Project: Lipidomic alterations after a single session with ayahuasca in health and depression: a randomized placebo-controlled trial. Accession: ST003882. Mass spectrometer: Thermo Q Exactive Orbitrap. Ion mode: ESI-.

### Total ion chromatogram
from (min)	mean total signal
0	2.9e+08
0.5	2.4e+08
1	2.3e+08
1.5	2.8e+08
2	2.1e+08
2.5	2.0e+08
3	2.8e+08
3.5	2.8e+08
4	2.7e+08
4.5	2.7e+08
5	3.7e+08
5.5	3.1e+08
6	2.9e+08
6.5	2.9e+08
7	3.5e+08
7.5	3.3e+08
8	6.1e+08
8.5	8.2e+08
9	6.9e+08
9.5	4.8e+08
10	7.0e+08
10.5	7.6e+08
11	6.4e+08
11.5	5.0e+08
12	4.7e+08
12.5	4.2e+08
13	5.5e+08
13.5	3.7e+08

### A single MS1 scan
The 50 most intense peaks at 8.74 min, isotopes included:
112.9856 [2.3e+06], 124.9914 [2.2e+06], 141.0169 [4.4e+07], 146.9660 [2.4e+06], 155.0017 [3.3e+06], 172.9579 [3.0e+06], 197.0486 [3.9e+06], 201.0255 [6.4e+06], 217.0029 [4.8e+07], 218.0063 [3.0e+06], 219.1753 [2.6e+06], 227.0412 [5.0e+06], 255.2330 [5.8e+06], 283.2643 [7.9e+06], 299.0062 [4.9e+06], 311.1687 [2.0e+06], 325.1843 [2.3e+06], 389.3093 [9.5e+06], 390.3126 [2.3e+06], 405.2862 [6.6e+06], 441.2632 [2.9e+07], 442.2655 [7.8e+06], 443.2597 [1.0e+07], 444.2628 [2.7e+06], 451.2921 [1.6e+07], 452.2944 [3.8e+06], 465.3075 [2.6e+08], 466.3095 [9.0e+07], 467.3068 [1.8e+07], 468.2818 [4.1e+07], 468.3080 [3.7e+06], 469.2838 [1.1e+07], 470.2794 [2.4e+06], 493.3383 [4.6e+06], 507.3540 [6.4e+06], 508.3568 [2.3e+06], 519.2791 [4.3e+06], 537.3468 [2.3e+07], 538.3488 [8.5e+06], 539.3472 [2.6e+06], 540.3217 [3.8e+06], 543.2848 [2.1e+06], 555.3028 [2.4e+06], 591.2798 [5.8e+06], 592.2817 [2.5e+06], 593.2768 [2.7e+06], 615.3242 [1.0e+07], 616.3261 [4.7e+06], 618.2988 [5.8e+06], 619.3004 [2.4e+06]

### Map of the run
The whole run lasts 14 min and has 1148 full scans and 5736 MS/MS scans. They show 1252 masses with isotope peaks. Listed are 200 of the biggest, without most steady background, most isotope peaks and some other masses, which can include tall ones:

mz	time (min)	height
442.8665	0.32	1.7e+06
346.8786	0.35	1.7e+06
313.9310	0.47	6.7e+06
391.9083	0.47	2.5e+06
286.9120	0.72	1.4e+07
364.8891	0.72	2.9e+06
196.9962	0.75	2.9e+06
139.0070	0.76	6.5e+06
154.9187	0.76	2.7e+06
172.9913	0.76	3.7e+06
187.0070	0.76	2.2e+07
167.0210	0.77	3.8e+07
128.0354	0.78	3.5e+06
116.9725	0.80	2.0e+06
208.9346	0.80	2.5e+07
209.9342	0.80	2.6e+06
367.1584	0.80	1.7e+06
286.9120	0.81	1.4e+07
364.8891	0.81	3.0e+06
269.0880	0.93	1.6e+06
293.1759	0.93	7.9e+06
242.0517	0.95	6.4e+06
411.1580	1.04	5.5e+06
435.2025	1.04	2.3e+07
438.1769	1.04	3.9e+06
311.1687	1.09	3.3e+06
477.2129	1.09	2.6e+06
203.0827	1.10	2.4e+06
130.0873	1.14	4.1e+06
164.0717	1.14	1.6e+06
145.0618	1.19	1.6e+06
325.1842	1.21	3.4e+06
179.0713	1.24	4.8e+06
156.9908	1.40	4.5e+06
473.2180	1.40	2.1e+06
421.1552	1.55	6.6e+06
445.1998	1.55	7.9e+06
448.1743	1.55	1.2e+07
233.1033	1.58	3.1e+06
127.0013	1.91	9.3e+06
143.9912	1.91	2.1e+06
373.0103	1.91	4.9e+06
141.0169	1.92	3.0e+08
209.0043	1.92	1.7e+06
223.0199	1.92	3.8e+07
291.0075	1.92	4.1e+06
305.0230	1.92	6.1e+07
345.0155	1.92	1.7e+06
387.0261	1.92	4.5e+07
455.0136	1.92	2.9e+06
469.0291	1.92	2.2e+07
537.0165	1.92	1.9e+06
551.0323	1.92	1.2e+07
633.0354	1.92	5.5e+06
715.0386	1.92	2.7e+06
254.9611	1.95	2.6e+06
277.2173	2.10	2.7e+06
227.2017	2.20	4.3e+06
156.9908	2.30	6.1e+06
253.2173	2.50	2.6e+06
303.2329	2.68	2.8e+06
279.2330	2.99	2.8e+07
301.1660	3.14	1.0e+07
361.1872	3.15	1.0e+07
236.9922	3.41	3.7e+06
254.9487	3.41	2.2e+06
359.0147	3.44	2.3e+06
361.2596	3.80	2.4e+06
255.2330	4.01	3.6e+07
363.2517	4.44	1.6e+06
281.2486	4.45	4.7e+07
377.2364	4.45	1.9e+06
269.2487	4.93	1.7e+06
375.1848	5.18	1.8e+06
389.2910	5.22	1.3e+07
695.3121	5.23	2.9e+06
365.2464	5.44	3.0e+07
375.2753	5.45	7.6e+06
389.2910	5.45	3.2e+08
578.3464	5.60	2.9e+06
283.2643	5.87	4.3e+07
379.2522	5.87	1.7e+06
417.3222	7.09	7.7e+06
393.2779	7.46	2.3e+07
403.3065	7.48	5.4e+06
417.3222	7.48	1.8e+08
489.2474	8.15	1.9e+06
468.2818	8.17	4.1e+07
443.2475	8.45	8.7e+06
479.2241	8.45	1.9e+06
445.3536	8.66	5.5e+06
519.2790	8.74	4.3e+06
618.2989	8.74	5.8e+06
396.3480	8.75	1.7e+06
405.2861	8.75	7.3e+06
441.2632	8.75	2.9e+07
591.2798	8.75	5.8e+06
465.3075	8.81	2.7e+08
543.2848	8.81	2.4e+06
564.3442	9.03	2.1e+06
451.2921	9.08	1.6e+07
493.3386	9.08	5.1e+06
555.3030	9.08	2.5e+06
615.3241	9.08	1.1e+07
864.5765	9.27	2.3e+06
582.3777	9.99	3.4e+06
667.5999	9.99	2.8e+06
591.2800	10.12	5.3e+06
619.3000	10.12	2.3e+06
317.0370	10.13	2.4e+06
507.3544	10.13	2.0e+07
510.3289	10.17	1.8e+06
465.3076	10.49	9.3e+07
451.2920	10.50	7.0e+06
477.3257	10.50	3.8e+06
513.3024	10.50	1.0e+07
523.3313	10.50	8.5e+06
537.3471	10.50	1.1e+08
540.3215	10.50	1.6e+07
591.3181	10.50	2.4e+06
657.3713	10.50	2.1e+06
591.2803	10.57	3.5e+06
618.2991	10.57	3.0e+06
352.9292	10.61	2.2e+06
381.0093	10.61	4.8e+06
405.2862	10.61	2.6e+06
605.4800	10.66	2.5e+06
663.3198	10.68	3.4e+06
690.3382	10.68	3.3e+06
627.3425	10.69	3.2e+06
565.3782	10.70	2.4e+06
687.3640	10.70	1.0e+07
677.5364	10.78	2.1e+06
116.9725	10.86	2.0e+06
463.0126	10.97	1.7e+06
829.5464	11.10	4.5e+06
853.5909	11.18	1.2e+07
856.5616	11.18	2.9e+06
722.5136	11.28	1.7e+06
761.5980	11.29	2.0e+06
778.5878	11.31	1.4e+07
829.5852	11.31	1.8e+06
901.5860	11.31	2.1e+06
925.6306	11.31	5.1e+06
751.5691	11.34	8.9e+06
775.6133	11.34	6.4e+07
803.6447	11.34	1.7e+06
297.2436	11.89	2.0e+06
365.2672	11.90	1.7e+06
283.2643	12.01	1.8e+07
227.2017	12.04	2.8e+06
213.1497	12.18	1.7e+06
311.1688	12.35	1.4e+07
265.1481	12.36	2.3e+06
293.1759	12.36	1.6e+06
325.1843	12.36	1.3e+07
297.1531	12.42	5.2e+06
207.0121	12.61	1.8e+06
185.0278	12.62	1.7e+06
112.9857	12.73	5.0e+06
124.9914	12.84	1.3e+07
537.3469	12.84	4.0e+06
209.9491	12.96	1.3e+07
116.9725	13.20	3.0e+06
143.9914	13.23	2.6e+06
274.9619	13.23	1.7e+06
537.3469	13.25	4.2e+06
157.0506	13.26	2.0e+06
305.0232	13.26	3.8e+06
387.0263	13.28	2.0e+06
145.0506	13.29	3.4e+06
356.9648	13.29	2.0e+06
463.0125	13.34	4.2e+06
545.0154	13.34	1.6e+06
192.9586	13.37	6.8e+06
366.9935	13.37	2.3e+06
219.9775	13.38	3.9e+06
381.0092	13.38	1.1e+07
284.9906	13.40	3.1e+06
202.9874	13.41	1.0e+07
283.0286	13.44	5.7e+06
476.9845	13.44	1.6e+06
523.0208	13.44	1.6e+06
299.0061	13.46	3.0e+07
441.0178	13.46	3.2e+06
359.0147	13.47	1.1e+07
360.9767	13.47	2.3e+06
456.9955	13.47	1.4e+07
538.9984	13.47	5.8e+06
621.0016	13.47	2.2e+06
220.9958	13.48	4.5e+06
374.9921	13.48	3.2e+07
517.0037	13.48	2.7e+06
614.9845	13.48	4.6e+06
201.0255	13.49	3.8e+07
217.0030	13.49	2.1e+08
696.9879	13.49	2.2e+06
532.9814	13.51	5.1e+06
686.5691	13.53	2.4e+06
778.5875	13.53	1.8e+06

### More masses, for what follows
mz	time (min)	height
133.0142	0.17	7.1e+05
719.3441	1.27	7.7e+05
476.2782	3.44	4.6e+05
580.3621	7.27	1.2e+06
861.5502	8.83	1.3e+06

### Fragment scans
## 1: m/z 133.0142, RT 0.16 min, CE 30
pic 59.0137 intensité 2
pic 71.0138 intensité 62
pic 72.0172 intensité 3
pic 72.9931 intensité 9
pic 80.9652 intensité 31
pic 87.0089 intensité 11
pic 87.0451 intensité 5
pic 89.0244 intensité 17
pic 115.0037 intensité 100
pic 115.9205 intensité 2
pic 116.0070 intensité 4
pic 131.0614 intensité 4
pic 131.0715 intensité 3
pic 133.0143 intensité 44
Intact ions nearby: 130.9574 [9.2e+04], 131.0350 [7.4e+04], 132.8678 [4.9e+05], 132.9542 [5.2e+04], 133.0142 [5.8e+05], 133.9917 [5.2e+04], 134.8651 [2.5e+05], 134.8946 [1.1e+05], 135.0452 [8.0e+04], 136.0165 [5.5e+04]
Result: [M-H]- of Malic acid (C4H6O5); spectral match. O=C(O)CC(O)C(=O)O. Class: Hydroxy acids and derivatives.
Annotated peaks:
  133.0143 = C4H5O5- (precursor)
  115.0037 = C4H3O4- (H2O lost)
  89.0244 = C3H5O3- (CO2 lost)
  87.0089 = C3H3O3- (CH2O2 lost)
  72.9931 = C2HO3- (C2H4O2 lost)
  71.0138 = C3H3O2- (CH2O3 lost)

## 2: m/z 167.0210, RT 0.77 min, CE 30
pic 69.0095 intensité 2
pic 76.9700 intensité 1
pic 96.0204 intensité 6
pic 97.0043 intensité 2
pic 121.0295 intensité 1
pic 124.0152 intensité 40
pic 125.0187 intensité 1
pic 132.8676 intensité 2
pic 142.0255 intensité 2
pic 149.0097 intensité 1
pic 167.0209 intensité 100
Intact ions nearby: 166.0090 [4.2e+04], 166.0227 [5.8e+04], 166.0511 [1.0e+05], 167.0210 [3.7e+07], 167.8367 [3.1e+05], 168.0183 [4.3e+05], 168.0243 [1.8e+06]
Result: Uric acid, C5H4N4O3, [M-H]-, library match (level 2). SMILES O=c1[nH]c(=O)[nH]c2[nH]c(=O)[nH]c12.
Annotated peaks:
  167.0209 = C5H3N4O3- (precursor)
  124.0152 = C4H2N3O2- (HNCO lost)
  97.0043 = C3HN2O2- (C2H2N2O lost)
  96.0204 = C3H2N3O- (C2HNO2 lost)
  69.0095 = C2HN2O- (C3H2N2O2 lost)

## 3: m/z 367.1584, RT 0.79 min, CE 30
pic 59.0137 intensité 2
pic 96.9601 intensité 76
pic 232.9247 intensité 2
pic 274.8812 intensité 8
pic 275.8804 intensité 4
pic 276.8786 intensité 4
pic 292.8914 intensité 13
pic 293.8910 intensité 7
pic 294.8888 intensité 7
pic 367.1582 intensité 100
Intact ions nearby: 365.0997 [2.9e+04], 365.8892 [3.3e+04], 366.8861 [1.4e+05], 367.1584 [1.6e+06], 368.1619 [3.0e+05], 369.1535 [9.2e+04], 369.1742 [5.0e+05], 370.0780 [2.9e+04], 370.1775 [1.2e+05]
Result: Likely dehydroepiandrosterone sulfate, CC12CCC3C(CC=C4CC(OS(=O)(=O)O)CCC43C)C1CCC2=O (C19H28O5S, [M-H]-). Estimated probability 0.70. Class: Steroids and steroid derivatives.
Structure candidates for C19H28O5S [M-H]-, most likely first:
  dehydroepiandrosterone sulfate, CC12CCC3C(CC=C4CC(OS(=O)(=O)O)CCC43C)C1CCC2=O 70%
  CC1CC2C(CC=C3CC(OS(=O)(=O)O)CCC32C)C2CCC(=O)C12 7%
  other 23%
Annotated peaks:
  367.1582 = C19H27O5S- (precursor)
  96.9601 = HO4S- hydrogen sulfate

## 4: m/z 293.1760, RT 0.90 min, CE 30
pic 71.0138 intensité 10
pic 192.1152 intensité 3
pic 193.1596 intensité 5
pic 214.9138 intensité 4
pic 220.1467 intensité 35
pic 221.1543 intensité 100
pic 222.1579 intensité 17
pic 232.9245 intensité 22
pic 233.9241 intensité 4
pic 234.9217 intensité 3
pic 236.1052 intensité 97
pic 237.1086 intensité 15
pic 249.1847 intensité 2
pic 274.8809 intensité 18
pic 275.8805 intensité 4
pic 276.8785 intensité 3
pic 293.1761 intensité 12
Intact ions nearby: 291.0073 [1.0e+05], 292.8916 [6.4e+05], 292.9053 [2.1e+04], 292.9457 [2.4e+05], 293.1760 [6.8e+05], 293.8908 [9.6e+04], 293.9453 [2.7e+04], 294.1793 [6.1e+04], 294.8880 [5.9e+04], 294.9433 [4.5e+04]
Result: Tentatively CC(C)(C)C1=CC(O)(CCC(=O)O)C=C(C(C)(C)C)C1=O or a related isomer (C17H26O4, [M-H]-). Estimated probability 0.50. The spectrum may be mixed.
Structure candidates for C17H26O4 [M-H]-, most likely first:
  CC(C)(C)C1=CC(O)(CCC(=O)O)C=C(C(C)(C)C)C1=O 48%
  2-(3,5-ditert-butyl-4-hydroxyphenoxy)propanoic acid, CC(Oc1cc(C(C)(C)C)c(O)c(C(C)(C)C)c1)C(=O)O 10%
  other 42%
Annotated peaks:
  293.1761 = C17H25O4- (precursor)
  236.1052 = C13H16O4-•
  221.1543 = C14H21O2- (C3H4O2 lost)
  220.1467 = C14H20O2-•
  193.1596 = C13H21O-
  71.0138 = C3H3O2-

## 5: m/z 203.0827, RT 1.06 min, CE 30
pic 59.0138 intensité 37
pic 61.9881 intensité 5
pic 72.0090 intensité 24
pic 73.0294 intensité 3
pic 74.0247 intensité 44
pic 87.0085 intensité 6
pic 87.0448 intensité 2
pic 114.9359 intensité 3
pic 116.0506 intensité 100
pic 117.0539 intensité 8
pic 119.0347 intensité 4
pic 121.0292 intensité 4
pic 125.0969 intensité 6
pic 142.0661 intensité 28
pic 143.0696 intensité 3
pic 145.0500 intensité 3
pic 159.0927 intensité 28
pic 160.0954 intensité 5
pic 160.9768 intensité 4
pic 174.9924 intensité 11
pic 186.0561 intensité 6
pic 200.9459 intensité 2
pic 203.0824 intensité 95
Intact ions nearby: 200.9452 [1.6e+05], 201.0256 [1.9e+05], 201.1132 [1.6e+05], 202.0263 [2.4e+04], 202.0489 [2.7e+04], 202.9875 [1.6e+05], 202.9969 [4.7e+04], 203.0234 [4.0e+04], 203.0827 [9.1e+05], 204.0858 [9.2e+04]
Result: Level 3: C11H12N2O2 | [M-H]- | Tryptophan or isomer | c12ccccc1c(CC(N)C(=O)O)c[nH]2.
Annotated peaks:
  203.0824 = C11H11N2O2- (precursor)
  186.0561 = C11H8NO2- (NH3 lost)
  159.0927 = C10H11N2- (CO2 lost)
  142.0661 = C10H8N- (CH3NO2 lost)
  116.0506 = C8H6N- (C3H5NO2 lost)
  74.0247 = C2H4NO2-
  72.0090 = C2H2NO2-

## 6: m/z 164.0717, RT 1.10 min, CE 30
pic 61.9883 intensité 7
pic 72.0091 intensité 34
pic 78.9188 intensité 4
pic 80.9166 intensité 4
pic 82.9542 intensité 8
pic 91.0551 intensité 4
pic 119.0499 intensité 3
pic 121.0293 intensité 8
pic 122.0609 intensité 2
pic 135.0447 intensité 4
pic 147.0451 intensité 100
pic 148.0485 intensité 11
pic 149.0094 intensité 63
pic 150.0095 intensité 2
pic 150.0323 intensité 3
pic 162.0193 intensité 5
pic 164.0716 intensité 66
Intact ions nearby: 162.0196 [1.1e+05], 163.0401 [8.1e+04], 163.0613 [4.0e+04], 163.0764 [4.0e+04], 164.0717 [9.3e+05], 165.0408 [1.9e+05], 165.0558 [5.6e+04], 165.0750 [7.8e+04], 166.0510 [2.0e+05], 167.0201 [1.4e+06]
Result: Likely Phenylalanine, NC(Cc1ccccc1)C(=O)O (C9H11NO2, [M-H]-). Estimated probability 0.88.
Structure candidates for C9H11NO2 [M-H]-, most likely first:
  Phenylalanine, NC(Cc1ccccc1)C(=O)O 88%
  other 12%
Annotated peaks:
  164.0716 = C9H10NO2- (precursor)
  147.0451 = C9H7O2- (NH3 lost)
  135.0447 = C8H7O2- (CH3N lost)
  121.0293 = C7H5O2- (C2H5N lost)
  72.0091 = C2H2NO2- (C7H8 lost)

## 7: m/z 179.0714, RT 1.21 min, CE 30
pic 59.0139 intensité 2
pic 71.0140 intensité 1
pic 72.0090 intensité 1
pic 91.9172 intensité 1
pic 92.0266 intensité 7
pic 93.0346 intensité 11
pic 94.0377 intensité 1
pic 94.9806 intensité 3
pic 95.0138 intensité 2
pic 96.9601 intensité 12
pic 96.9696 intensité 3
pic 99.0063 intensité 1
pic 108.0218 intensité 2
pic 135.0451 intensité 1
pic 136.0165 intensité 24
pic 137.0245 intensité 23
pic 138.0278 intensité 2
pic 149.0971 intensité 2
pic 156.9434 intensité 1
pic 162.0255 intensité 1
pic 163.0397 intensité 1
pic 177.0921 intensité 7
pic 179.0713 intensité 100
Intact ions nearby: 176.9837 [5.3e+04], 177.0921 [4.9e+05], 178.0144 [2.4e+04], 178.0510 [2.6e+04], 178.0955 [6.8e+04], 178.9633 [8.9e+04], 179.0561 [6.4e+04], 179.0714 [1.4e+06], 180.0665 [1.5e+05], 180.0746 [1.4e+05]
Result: Tentatively Propylparaben, CCCOC(=O)c1ccc(O)cc1 or a related isomer (C10H12O3, [M-H]-). Estimated probability 0.57. Class: Benzene and substituted derivatives.
Structure candidates for C10H12O3 [M-H]-, most likely first:
  Propylparaben, CCCOC(=O)c1ccc(O)cc1 46%
  Propyl 2-furanacrylate, CCCOC(=O)C=Cc1ccco1 29%
  Isopropylparaben, CC(C)OC(=O)c1ccc(O)cc1 16%
  other 9%
Annotated peaks:
  179.0713 = C10H11O3- (precursor)
  163.0397 = C9H7O3- (CH4 lost)
  137.0245 = C7H5O3- (C3H6 lost)
  136.0165 = C7H4O3-•
  95.0138 = C5H3O2- (C5H8O lost)
  93.0346 = C6H5O- (C4H6O2 lost)
  92.0266 = C6H4O-•
  59.0139 = C2H3O2-

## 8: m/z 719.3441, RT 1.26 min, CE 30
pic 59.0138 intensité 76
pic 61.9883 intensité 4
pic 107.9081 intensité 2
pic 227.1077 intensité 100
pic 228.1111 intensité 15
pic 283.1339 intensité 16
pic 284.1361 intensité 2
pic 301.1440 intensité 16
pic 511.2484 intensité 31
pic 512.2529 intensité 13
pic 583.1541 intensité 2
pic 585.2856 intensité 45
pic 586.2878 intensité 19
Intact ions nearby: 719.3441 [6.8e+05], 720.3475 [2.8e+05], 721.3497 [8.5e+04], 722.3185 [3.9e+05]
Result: [M+CH3COO]- of C39H48O9; best candidate, uncertain: CC(C)(c1ccc(OCC(O)CO)cc1)c1ccc(OCC(O)COc2ccc(C(C)(C)c3ccc(OCC(O)CO)cc3)cc2)cc1. Estimated probability 0.56.
Structure candidates for C39H48O9 [M+CH3COO]-, most likely first:
  CC(C)(c1ccc(OCC(O)CO)cc1)c1ccc(OCC(O)COc2ccc(C(C)(C)c3ccc(OCC(O)CO)cc3)cc2)cc1 56%
  other 44%
Annotated peaks:
  585.2856 = C36H41O7-
  511.2484 = C33H35O5-
  301.1440 = C18H21O4-
  283.1339 = C18H19O3-
  227.1077 = C15H15O2-
  59.0138 = C2H3O2-

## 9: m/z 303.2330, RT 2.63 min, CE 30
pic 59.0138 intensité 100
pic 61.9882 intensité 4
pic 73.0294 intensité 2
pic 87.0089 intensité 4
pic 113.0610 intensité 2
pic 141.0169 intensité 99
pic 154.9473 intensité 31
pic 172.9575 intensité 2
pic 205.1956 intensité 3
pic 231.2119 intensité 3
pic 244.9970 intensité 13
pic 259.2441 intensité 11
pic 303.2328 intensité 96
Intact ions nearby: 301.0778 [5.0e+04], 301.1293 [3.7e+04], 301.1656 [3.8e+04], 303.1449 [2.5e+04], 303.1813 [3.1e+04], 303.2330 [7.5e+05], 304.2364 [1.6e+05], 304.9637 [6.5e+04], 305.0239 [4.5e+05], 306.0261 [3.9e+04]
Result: Likely the lipid FA 20:4 (C20H32O2, [M-H]-).

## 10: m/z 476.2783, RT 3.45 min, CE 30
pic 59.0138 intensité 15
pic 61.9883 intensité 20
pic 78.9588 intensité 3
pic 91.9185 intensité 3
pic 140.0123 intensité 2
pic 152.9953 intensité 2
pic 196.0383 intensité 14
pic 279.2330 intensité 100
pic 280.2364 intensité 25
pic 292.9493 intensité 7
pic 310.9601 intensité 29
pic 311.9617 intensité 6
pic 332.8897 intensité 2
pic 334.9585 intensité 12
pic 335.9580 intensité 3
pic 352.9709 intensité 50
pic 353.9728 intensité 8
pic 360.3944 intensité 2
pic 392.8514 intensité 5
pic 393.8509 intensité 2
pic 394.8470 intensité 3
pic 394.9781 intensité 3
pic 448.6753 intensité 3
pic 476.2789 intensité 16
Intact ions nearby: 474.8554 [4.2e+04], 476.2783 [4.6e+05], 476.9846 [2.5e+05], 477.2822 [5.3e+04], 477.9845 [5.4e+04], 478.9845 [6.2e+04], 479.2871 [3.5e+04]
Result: [M-H]- of LPE 18:2, C23H44NO7P (rule-based lipid annotation).
Annotated peaks:
  476.2789 = C23H43NO7P- (precursor)
  279.2330 = C18H31O2-
  196.0383 = C5H11NO5P-
  59.0138 = C2H3O2-

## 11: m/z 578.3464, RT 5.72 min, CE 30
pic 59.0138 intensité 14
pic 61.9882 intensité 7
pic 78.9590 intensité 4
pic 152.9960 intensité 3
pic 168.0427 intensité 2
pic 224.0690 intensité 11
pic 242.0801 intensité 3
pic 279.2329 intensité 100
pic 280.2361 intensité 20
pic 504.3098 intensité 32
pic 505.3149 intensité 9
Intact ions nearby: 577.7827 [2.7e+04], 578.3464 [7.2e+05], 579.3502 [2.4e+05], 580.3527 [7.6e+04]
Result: Likely the lipid LPC 18:2 (C26H50NO7P, [M+CH3COO]-). Estimated probability 0.87.
Annotated peaks:
  504.3098 = C25H47NO7P- (C3H6O2 lost)
  279.2329 = C18H31O2-
  224.0690 = C7H15NO5P-
  78.9590 = O3P-
  59.0138 = C2H3O2-

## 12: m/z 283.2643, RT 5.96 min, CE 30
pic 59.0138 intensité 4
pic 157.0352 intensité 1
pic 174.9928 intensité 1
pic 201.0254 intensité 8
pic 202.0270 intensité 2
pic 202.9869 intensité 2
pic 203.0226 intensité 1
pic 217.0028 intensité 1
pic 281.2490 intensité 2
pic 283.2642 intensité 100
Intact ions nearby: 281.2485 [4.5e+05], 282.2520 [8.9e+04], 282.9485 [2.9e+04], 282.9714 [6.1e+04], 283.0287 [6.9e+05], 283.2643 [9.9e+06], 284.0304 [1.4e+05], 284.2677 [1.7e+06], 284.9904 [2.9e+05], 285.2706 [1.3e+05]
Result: Likely formula C18H36O2 ([M-H]-, ion C18H35O2-).

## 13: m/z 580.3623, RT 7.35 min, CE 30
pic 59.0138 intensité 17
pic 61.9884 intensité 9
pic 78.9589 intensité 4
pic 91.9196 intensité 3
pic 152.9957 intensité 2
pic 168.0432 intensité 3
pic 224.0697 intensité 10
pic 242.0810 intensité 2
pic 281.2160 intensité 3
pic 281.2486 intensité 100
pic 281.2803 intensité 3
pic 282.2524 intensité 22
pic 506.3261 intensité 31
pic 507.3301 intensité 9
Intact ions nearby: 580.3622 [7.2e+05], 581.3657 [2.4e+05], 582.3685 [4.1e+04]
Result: A weak lead: LPC 18:1, C26H52NO7P, [M+CH3COO]-. Estimated probability 0.58.
Annotated peaks:
  506.3261 = C25H49NO7P- (C3H6O2 lost)
  281.2486 = C18H33O2-
  224.0697 = C7H15NO5P-
  59.0138 = C2H3O2-

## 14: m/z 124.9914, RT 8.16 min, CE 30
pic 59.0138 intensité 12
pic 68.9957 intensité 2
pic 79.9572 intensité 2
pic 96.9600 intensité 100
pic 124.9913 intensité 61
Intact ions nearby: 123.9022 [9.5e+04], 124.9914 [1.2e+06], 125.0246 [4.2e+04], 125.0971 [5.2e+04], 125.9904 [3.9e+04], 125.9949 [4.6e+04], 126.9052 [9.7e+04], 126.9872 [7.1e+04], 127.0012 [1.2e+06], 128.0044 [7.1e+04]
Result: Likely Ethyl sulfate, CCOS(=O)(=O)O (C2H6O4S, [M-H]-). Estimated probability 0.88. Class: Organic sulfuric acids and derivatives.
Structure candidates for C2H6O4S [M-H]-, most likely first:
  Ethyl sulfate, CCOS(=O)(=O)O 88%
  other 12%
Annotated peaks:
  124.9913 = C2H5O4S- (precursor)
  96.9600 = HO4S- hydrogen sulfate
  59.0138 = C2H3O2- (H2O2S lost)

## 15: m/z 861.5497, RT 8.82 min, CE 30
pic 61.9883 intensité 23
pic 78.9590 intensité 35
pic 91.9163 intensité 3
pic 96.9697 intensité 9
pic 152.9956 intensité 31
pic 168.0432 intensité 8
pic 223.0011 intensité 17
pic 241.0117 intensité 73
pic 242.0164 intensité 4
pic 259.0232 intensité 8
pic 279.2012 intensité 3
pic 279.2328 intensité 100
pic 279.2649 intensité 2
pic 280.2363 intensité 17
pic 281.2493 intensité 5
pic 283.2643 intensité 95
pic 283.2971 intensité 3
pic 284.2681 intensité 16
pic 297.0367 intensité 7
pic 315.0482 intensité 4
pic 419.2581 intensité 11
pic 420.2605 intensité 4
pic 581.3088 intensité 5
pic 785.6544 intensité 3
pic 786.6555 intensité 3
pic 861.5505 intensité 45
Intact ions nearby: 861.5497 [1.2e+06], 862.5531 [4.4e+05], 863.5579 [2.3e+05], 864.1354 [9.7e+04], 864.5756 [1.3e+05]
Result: Lipid: PI 18:0_18:2 (C45H83O13P, [M-H]-). Double-bond positions are not determined.
Annotated peaks:
  861.5505 = C45H82O13P- (precursor)
  581.3088 = C27H50O11P-
  419.2581 = C28H35O3-
  315.0482 = C9H16O10P-
  283.2643 = C18H35O2-
  281.2493 = C18H33O2-
  279.2328 = C18H31O2-
  259.0232 = C6H12O9P-
  241.0117 = C6H10O8P-
  223.0011 = C6H8O7P-
  152.9956 = C3H6O5P-
  96.9697 = H2O4P-
  78.9590 = O3P-

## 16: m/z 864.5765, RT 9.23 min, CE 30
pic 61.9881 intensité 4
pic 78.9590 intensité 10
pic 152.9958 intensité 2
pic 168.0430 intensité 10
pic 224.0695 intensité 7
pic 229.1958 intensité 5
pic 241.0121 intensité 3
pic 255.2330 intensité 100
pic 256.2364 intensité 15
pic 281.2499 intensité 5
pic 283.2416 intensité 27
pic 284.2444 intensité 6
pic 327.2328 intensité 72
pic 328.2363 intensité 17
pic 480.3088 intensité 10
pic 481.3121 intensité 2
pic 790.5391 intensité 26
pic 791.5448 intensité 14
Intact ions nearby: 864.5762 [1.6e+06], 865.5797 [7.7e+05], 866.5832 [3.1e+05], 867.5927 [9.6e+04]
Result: PC 16:0_22:6, C46H80NO8P, [M+CH3COO]-; phosphatidylcholine by its class-specific fragments. Double-bond positions are not determined.
Annotated peaks:
  791.5448 = C45H78NO8P-•
  790.5391 = C45H77NO8P- (C3H6O2 lost)
  480.3088 = C23H47NO7P-
  327.2328 = C22H31O2-
  255.2330 = C16H31O2-
  229.1958 = C17H25-
  224.0695 = C7H15NO5P-
  168.0430 = C4H11NO4P-
  78.9590 = O3P-

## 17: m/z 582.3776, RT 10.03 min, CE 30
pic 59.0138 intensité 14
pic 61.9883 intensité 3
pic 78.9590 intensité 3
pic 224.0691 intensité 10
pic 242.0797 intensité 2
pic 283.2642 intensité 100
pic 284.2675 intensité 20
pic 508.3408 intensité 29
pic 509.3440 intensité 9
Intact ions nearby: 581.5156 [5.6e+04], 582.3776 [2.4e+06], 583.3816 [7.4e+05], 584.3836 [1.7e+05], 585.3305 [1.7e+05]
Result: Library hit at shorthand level: LPC 18:0 | C26H54NO7P | [M+CH3COO]-. Branching and the place of the chain on the backbone are not determined.
Annotated peaks:
  508.3408 = C25H51NO7P- (C3H6O2 lost)
  283.2642 = C18H35O2-
  242.0797 = C7H17NO6P-
  224.0691 = C7H15NO5P-
  78.9590 = O3P-

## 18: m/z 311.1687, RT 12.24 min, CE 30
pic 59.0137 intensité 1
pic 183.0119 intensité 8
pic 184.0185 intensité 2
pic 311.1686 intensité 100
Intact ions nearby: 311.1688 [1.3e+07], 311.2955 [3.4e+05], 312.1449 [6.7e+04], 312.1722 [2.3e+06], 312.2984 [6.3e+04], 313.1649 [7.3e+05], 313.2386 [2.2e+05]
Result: Likely formula C17H28O3S ([M-H]-, ion C17H27O3S-). Estimated probability 0.98. Class: Benzene and substituted derivatives.
Structure candidates for C17H28O3S [M-H]-, most likely first:
  4-undecan-3-ylbenzenesulfonic acid, CCCCCCCCC(CC)c1ccc(S(=O)(=O)O)cc1 13%
  4-undecan-6-ylbenzenesulfonic acid, CCCCCC(CCCCC)c1ccc(S(=O)(=O)O)cc1 11%
  C11-LAS, CCCCCCC(CCCC)c1ccc(S(=O)(=O)O)cc1 7%
  4-undecan-2-ylbenzenesulfonic acid, CCCCCCCCCC(C)c1ccc(S(=O)(=O)O)cc1 7%
  other 62%
Annotated peaks:
  311.1686 = C17H27O3S- (precursor)
  183.0119 = C8H7O3S-
  59.0137 = C2H3O2-

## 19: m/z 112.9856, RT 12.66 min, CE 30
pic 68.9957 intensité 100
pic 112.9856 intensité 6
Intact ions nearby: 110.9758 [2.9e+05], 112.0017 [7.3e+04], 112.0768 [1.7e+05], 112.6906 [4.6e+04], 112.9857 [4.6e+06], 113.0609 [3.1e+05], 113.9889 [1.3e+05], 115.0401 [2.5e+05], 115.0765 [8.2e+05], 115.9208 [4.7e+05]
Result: Likely formula C2HF3O2 ([M-H]-, ion C2F3O2-). Estimated probability 0.97. Class: Carboxylic acids and derivatives.
Structure candidates for C2HF3O2 [M-H]-, most likely first:
  Trifluoroacetic acid, O=C(O)C(F)(F)F 49%
  2,2-difluoro-2-hydroxyacetyl fluoride, O=C(F)C(O)(F)F 10%
  difluoromethyl carbonofluoridate, O=C(F)OC(F)F 6%
  other 35%
Annotated peaks:
  112.9856 = C2F3O2- (precursor)
  68.9957 = CF3- (CO2 lost)

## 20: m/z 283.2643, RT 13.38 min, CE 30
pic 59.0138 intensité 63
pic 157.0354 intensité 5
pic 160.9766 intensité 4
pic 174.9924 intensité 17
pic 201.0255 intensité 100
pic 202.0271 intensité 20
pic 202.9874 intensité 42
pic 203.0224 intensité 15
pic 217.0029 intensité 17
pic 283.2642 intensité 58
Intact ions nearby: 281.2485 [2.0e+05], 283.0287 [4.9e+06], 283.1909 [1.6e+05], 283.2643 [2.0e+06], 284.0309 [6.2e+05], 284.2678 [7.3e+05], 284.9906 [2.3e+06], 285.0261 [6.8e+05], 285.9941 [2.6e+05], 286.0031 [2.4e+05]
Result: Likely formula C18H36O2 ([M-H]-, ion C18H35O2-). Much of the strong signal is not assigned to this ion. The spectrum may be mixed.

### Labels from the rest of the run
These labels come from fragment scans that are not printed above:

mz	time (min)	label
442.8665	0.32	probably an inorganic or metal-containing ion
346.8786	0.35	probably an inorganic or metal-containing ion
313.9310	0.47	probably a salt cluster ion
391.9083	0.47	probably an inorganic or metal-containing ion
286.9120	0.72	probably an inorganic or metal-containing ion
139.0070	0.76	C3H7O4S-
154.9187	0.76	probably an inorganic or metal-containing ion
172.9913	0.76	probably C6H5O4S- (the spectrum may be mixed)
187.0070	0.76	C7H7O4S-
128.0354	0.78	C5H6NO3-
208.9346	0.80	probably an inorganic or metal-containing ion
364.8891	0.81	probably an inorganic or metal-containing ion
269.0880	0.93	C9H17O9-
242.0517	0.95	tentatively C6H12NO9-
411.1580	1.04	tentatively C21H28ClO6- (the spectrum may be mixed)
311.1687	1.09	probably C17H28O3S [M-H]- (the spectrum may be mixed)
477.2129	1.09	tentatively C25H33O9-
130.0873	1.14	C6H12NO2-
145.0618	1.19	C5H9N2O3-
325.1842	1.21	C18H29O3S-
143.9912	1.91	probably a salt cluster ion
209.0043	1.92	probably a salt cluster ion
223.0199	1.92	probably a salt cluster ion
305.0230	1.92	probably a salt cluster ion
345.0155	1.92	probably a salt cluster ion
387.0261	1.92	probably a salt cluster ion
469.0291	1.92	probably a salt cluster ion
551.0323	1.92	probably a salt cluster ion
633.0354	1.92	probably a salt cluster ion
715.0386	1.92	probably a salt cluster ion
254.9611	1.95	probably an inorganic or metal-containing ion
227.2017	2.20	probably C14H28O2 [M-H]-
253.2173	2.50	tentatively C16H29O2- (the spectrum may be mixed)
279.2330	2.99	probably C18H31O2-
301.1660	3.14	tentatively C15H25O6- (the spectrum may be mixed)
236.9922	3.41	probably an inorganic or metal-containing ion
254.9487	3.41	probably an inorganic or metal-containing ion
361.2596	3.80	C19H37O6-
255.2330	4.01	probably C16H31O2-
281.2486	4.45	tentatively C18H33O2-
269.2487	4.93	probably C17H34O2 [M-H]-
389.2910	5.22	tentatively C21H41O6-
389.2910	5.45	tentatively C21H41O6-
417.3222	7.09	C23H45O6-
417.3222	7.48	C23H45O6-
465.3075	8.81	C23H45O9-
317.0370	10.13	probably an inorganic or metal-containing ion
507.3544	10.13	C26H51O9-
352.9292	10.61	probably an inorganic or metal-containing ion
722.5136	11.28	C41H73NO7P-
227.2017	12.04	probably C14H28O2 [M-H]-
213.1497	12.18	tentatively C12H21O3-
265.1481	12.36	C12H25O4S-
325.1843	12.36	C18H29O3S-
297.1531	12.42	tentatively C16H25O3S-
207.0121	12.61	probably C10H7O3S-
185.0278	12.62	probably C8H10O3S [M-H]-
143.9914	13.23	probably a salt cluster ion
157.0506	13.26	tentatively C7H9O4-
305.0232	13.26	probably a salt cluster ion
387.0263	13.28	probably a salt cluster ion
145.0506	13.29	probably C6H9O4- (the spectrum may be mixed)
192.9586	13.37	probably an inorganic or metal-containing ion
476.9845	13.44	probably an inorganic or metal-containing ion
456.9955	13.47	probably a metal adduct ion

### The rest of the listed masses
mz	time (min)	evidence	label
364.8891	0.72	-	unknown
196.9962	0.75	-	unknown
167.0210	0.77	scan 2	putatively Uric acid, C5H4N4O3 [M-H]-
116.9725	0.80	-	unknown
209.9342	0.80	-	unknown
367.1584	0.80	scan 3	likely dehydroepiandrosterone sulfate, C19H28O5S [M-H]-
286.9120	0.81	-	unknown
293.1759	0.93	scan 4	tentatively CC(C)(C)C1=CC(O)(CCC(=O)O)C=C(C(C)(C)C)C1=O or an isomer, C17H26O4 [M-H]- (the spectrum may be mixed), usually a lab contaminant
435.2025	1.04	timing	probably [M+CH3COO]- of the molecule that gives 411.1580 (tentatively C21H28O6)
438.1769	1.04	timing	probably [M+NO3]- of the molecule that gives 411.1580 (tentatively C21H28O6)
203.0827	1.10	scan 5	tentatively Tryptophan or an isomer, C11H12N2O2 [M-H]-
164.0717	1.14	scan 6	likely Phenylalanine, C9H11NO2 [M-H]-
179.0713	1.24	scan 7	tentatively Propylparaben or an isomer, C10H12O3 [M-H]-
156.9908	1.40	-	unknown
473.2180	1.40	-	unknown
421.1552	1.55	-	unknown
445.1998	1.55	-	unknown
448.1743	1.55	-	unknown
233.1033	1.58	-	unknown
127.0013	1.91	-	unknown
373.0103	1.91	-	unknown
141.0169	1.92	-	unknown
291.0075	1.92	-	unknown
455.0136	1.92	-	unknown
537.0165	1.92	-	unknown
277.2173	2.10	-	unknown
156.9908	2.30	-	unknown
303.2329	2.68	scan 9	likely FA 20:4, C20H32O2 [M-H]-
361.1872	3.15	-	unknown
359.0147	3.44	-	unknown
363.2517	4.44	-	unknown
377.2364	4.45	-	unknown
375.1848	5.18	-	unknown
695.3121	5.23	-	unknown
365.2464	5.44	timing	probably [M+Cl]- of the molecule that gives 389.2910 (tentatively C19H38O4)
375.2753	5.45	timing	probably [M+HCOO]- of the molecule that gives 389.2910 (tentatively C19H38O4)
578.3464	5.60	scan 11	likely LPC 18:2, C26H50NO7P [M+CH3COO]-
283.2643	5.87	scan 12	probably C18H36O2 [M-H]-
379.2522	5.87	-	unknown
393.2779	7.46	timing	probably [M+Cl]- of the molecule that gives 417.3222 (C21H42O4)
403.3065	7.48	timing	probably [M+HCOO]- of the molecule that gives 417.3222 (C21H42O4)
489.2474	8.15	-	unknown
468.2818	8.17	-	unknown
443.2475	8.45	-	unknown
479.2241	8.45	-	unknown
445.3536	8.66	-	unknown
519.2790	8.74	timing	probably [M+CF3COO]- of the molecule that gives 465.3075 (C21H42O7)
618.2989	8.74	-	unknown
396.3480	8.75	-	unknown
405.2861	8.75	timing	probably [M-H]- of the molecule that gives 465.3075 (C21H42O7)
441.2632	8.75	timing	probably [M+Cl]- of the molecule that gives 465.3075 (C21H42O7)
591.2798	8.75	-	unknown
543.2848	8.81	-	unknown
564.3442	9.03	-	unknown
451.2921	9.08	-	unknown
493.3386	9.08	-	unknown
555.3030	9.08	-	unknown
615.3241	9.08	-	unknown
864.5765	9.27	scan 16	PC 16:0_22:6, C46H80NO8P [M+CH3COO]-
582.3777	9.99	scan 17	putatively LPC 18:0, C26H54NO7P [M+CH3COO]-
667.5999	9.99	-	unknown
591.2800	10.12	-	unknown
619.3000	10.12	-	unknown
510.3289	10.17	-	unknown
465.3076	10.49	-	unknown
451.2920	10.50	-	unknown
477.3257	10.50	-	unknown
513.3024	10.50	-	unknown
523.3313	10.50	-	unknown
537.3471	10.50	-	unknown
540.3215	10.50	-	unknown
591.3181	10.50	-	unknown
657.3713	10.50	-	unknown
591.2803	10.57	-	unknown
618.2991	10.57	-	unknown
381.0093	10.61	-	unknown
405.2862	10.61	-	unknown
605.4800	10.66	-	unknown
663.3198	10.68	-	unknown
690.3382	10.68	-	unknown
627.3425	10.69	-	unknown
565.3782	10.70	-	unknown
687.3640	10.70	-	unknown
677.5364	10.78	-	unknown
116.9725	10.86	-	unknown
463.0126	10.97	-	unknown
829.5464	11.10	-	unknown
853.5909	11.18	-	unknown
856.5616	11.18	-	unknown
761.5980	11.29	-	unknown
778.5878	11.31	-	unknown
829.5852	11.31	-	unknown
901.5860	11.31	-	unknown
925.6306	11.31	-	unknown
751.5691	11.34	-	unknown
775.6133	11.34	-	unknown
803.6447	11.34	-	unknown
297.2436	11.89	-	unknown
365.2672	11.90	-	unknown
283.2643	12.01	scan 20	probably C18H36O2 [M-H]- (the spectrum may be mixed)
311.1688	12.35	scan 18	probably C17H28O3S [M-H]-
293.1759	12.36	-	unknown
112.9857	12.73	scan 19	probably C2HF3O2 [M-H]-
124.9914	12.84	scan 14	likely Ethyl sulfate, C2H6O4S [M-H]-
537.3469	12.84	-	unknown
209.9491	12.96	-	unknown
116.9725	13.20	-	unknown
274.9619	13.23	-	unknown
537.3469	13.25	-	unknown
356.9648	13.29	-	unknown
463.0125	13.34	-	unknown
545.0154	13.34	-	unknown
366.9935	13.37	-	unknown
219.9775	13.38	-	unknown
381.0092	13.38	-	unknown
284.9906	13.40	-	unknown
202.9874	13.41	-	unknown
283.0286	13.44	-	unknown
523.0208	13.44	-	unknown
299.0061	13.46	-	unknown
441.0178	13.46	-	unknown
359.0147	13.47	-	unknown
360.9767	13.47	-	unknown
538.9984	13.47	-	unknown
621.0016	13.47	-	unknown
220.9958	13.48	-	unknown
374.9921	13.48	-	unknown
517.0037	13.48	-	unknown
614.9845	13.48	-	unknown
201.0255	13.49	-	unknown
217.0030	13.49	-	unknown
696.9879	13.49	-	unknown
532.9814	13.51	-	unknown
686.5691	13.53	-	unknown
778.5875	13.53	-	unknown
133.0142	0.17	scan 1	putatively Malic acid, C4H6O5 [M-H]-
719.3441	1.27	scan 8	tentatively CC(C)(c1ccc(OCC(O)CO)cc1)c1ccc(OCC(O)COc2ccc(C(C)(C)c3ccc(OCC(O)CO)cc3)cc2)cc1, C39H48O9 [M+CH3COO]-, usually a lab contaminant
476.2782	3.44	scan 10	LPE 18:2, C23H44NO7P [M-H]-
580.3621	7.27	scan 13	tentatively LPC 18:1, C26H52NO7P [M+CH3COO]-
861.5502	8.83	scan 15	PI 18:0_18:2, C45H83O13P [M-H]-

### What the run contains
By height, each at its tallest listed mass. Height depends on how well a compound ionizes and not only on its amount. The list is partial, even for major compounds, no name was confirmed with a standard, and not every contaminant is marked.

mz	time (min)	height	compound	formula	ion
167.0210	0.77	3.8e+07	putatively Uric acid	C5H4N4O3	[M-H]-
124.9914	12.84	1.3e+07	likely Ethyl sulfate	C2H6O4S	[M-H]-
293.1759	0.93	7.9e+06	tentatively CC(C)(C)C1=CC(O)(CCC(=O)O)C=C(C(C)(C)C)C1=O or an isomer (the spectrum may be mixed), usually a lab contaminant	C17H26O4	[M-H]-
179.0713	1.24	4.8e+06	tentatively Propylparaben or an isomer	C10H12O3	[M-H]-
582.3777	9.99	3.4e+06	putatively LPC 18:0	C26H54NO7P	[M+CH3COO]-
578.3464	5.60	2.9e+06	likely LPC 18:2	C26H50NO7P	[M+CH3COO]-
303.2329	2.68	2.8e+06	likely FA 20:4	C20H32O2	[M-H]-
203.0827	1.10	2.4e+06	tentatively Tryptophan or an isomer	C11H12N2O2	[M-H]-
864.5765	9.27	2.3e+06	PC 16:0_22:6	C46H80NO8P	[M+CH3COO]-
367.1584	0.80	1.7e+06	likely dehydroepiandrosterone sulfate	C19H28O5S	[M-H]-
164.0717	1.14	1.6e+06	likely Phenylalanine	C9H11NO2	[M-H]-
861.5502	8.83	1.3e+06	PI 18:0_18:2	C45H83O13P	[M-H]-
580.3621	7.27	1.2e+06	tentatively LPC 18:1	C26H52NO7P	[M+CH3COO]-
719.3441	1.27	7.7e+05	tentatively CC(C)(c1ccc(OCC(O)CO)cc1)c1ccc(OCC(O)COc2ccc(C(C)(C)c3ccc(OCC(O)CO)cc3)cc2)cc1, usually a lab contaminant	C39H48O9	[M+CH3COO]-
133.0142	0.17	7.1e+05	putatively Malic acid	C4H6O5	[M-H]-
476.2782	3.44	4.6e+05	LPE 18:2	C23H44NO7P	[M-H]-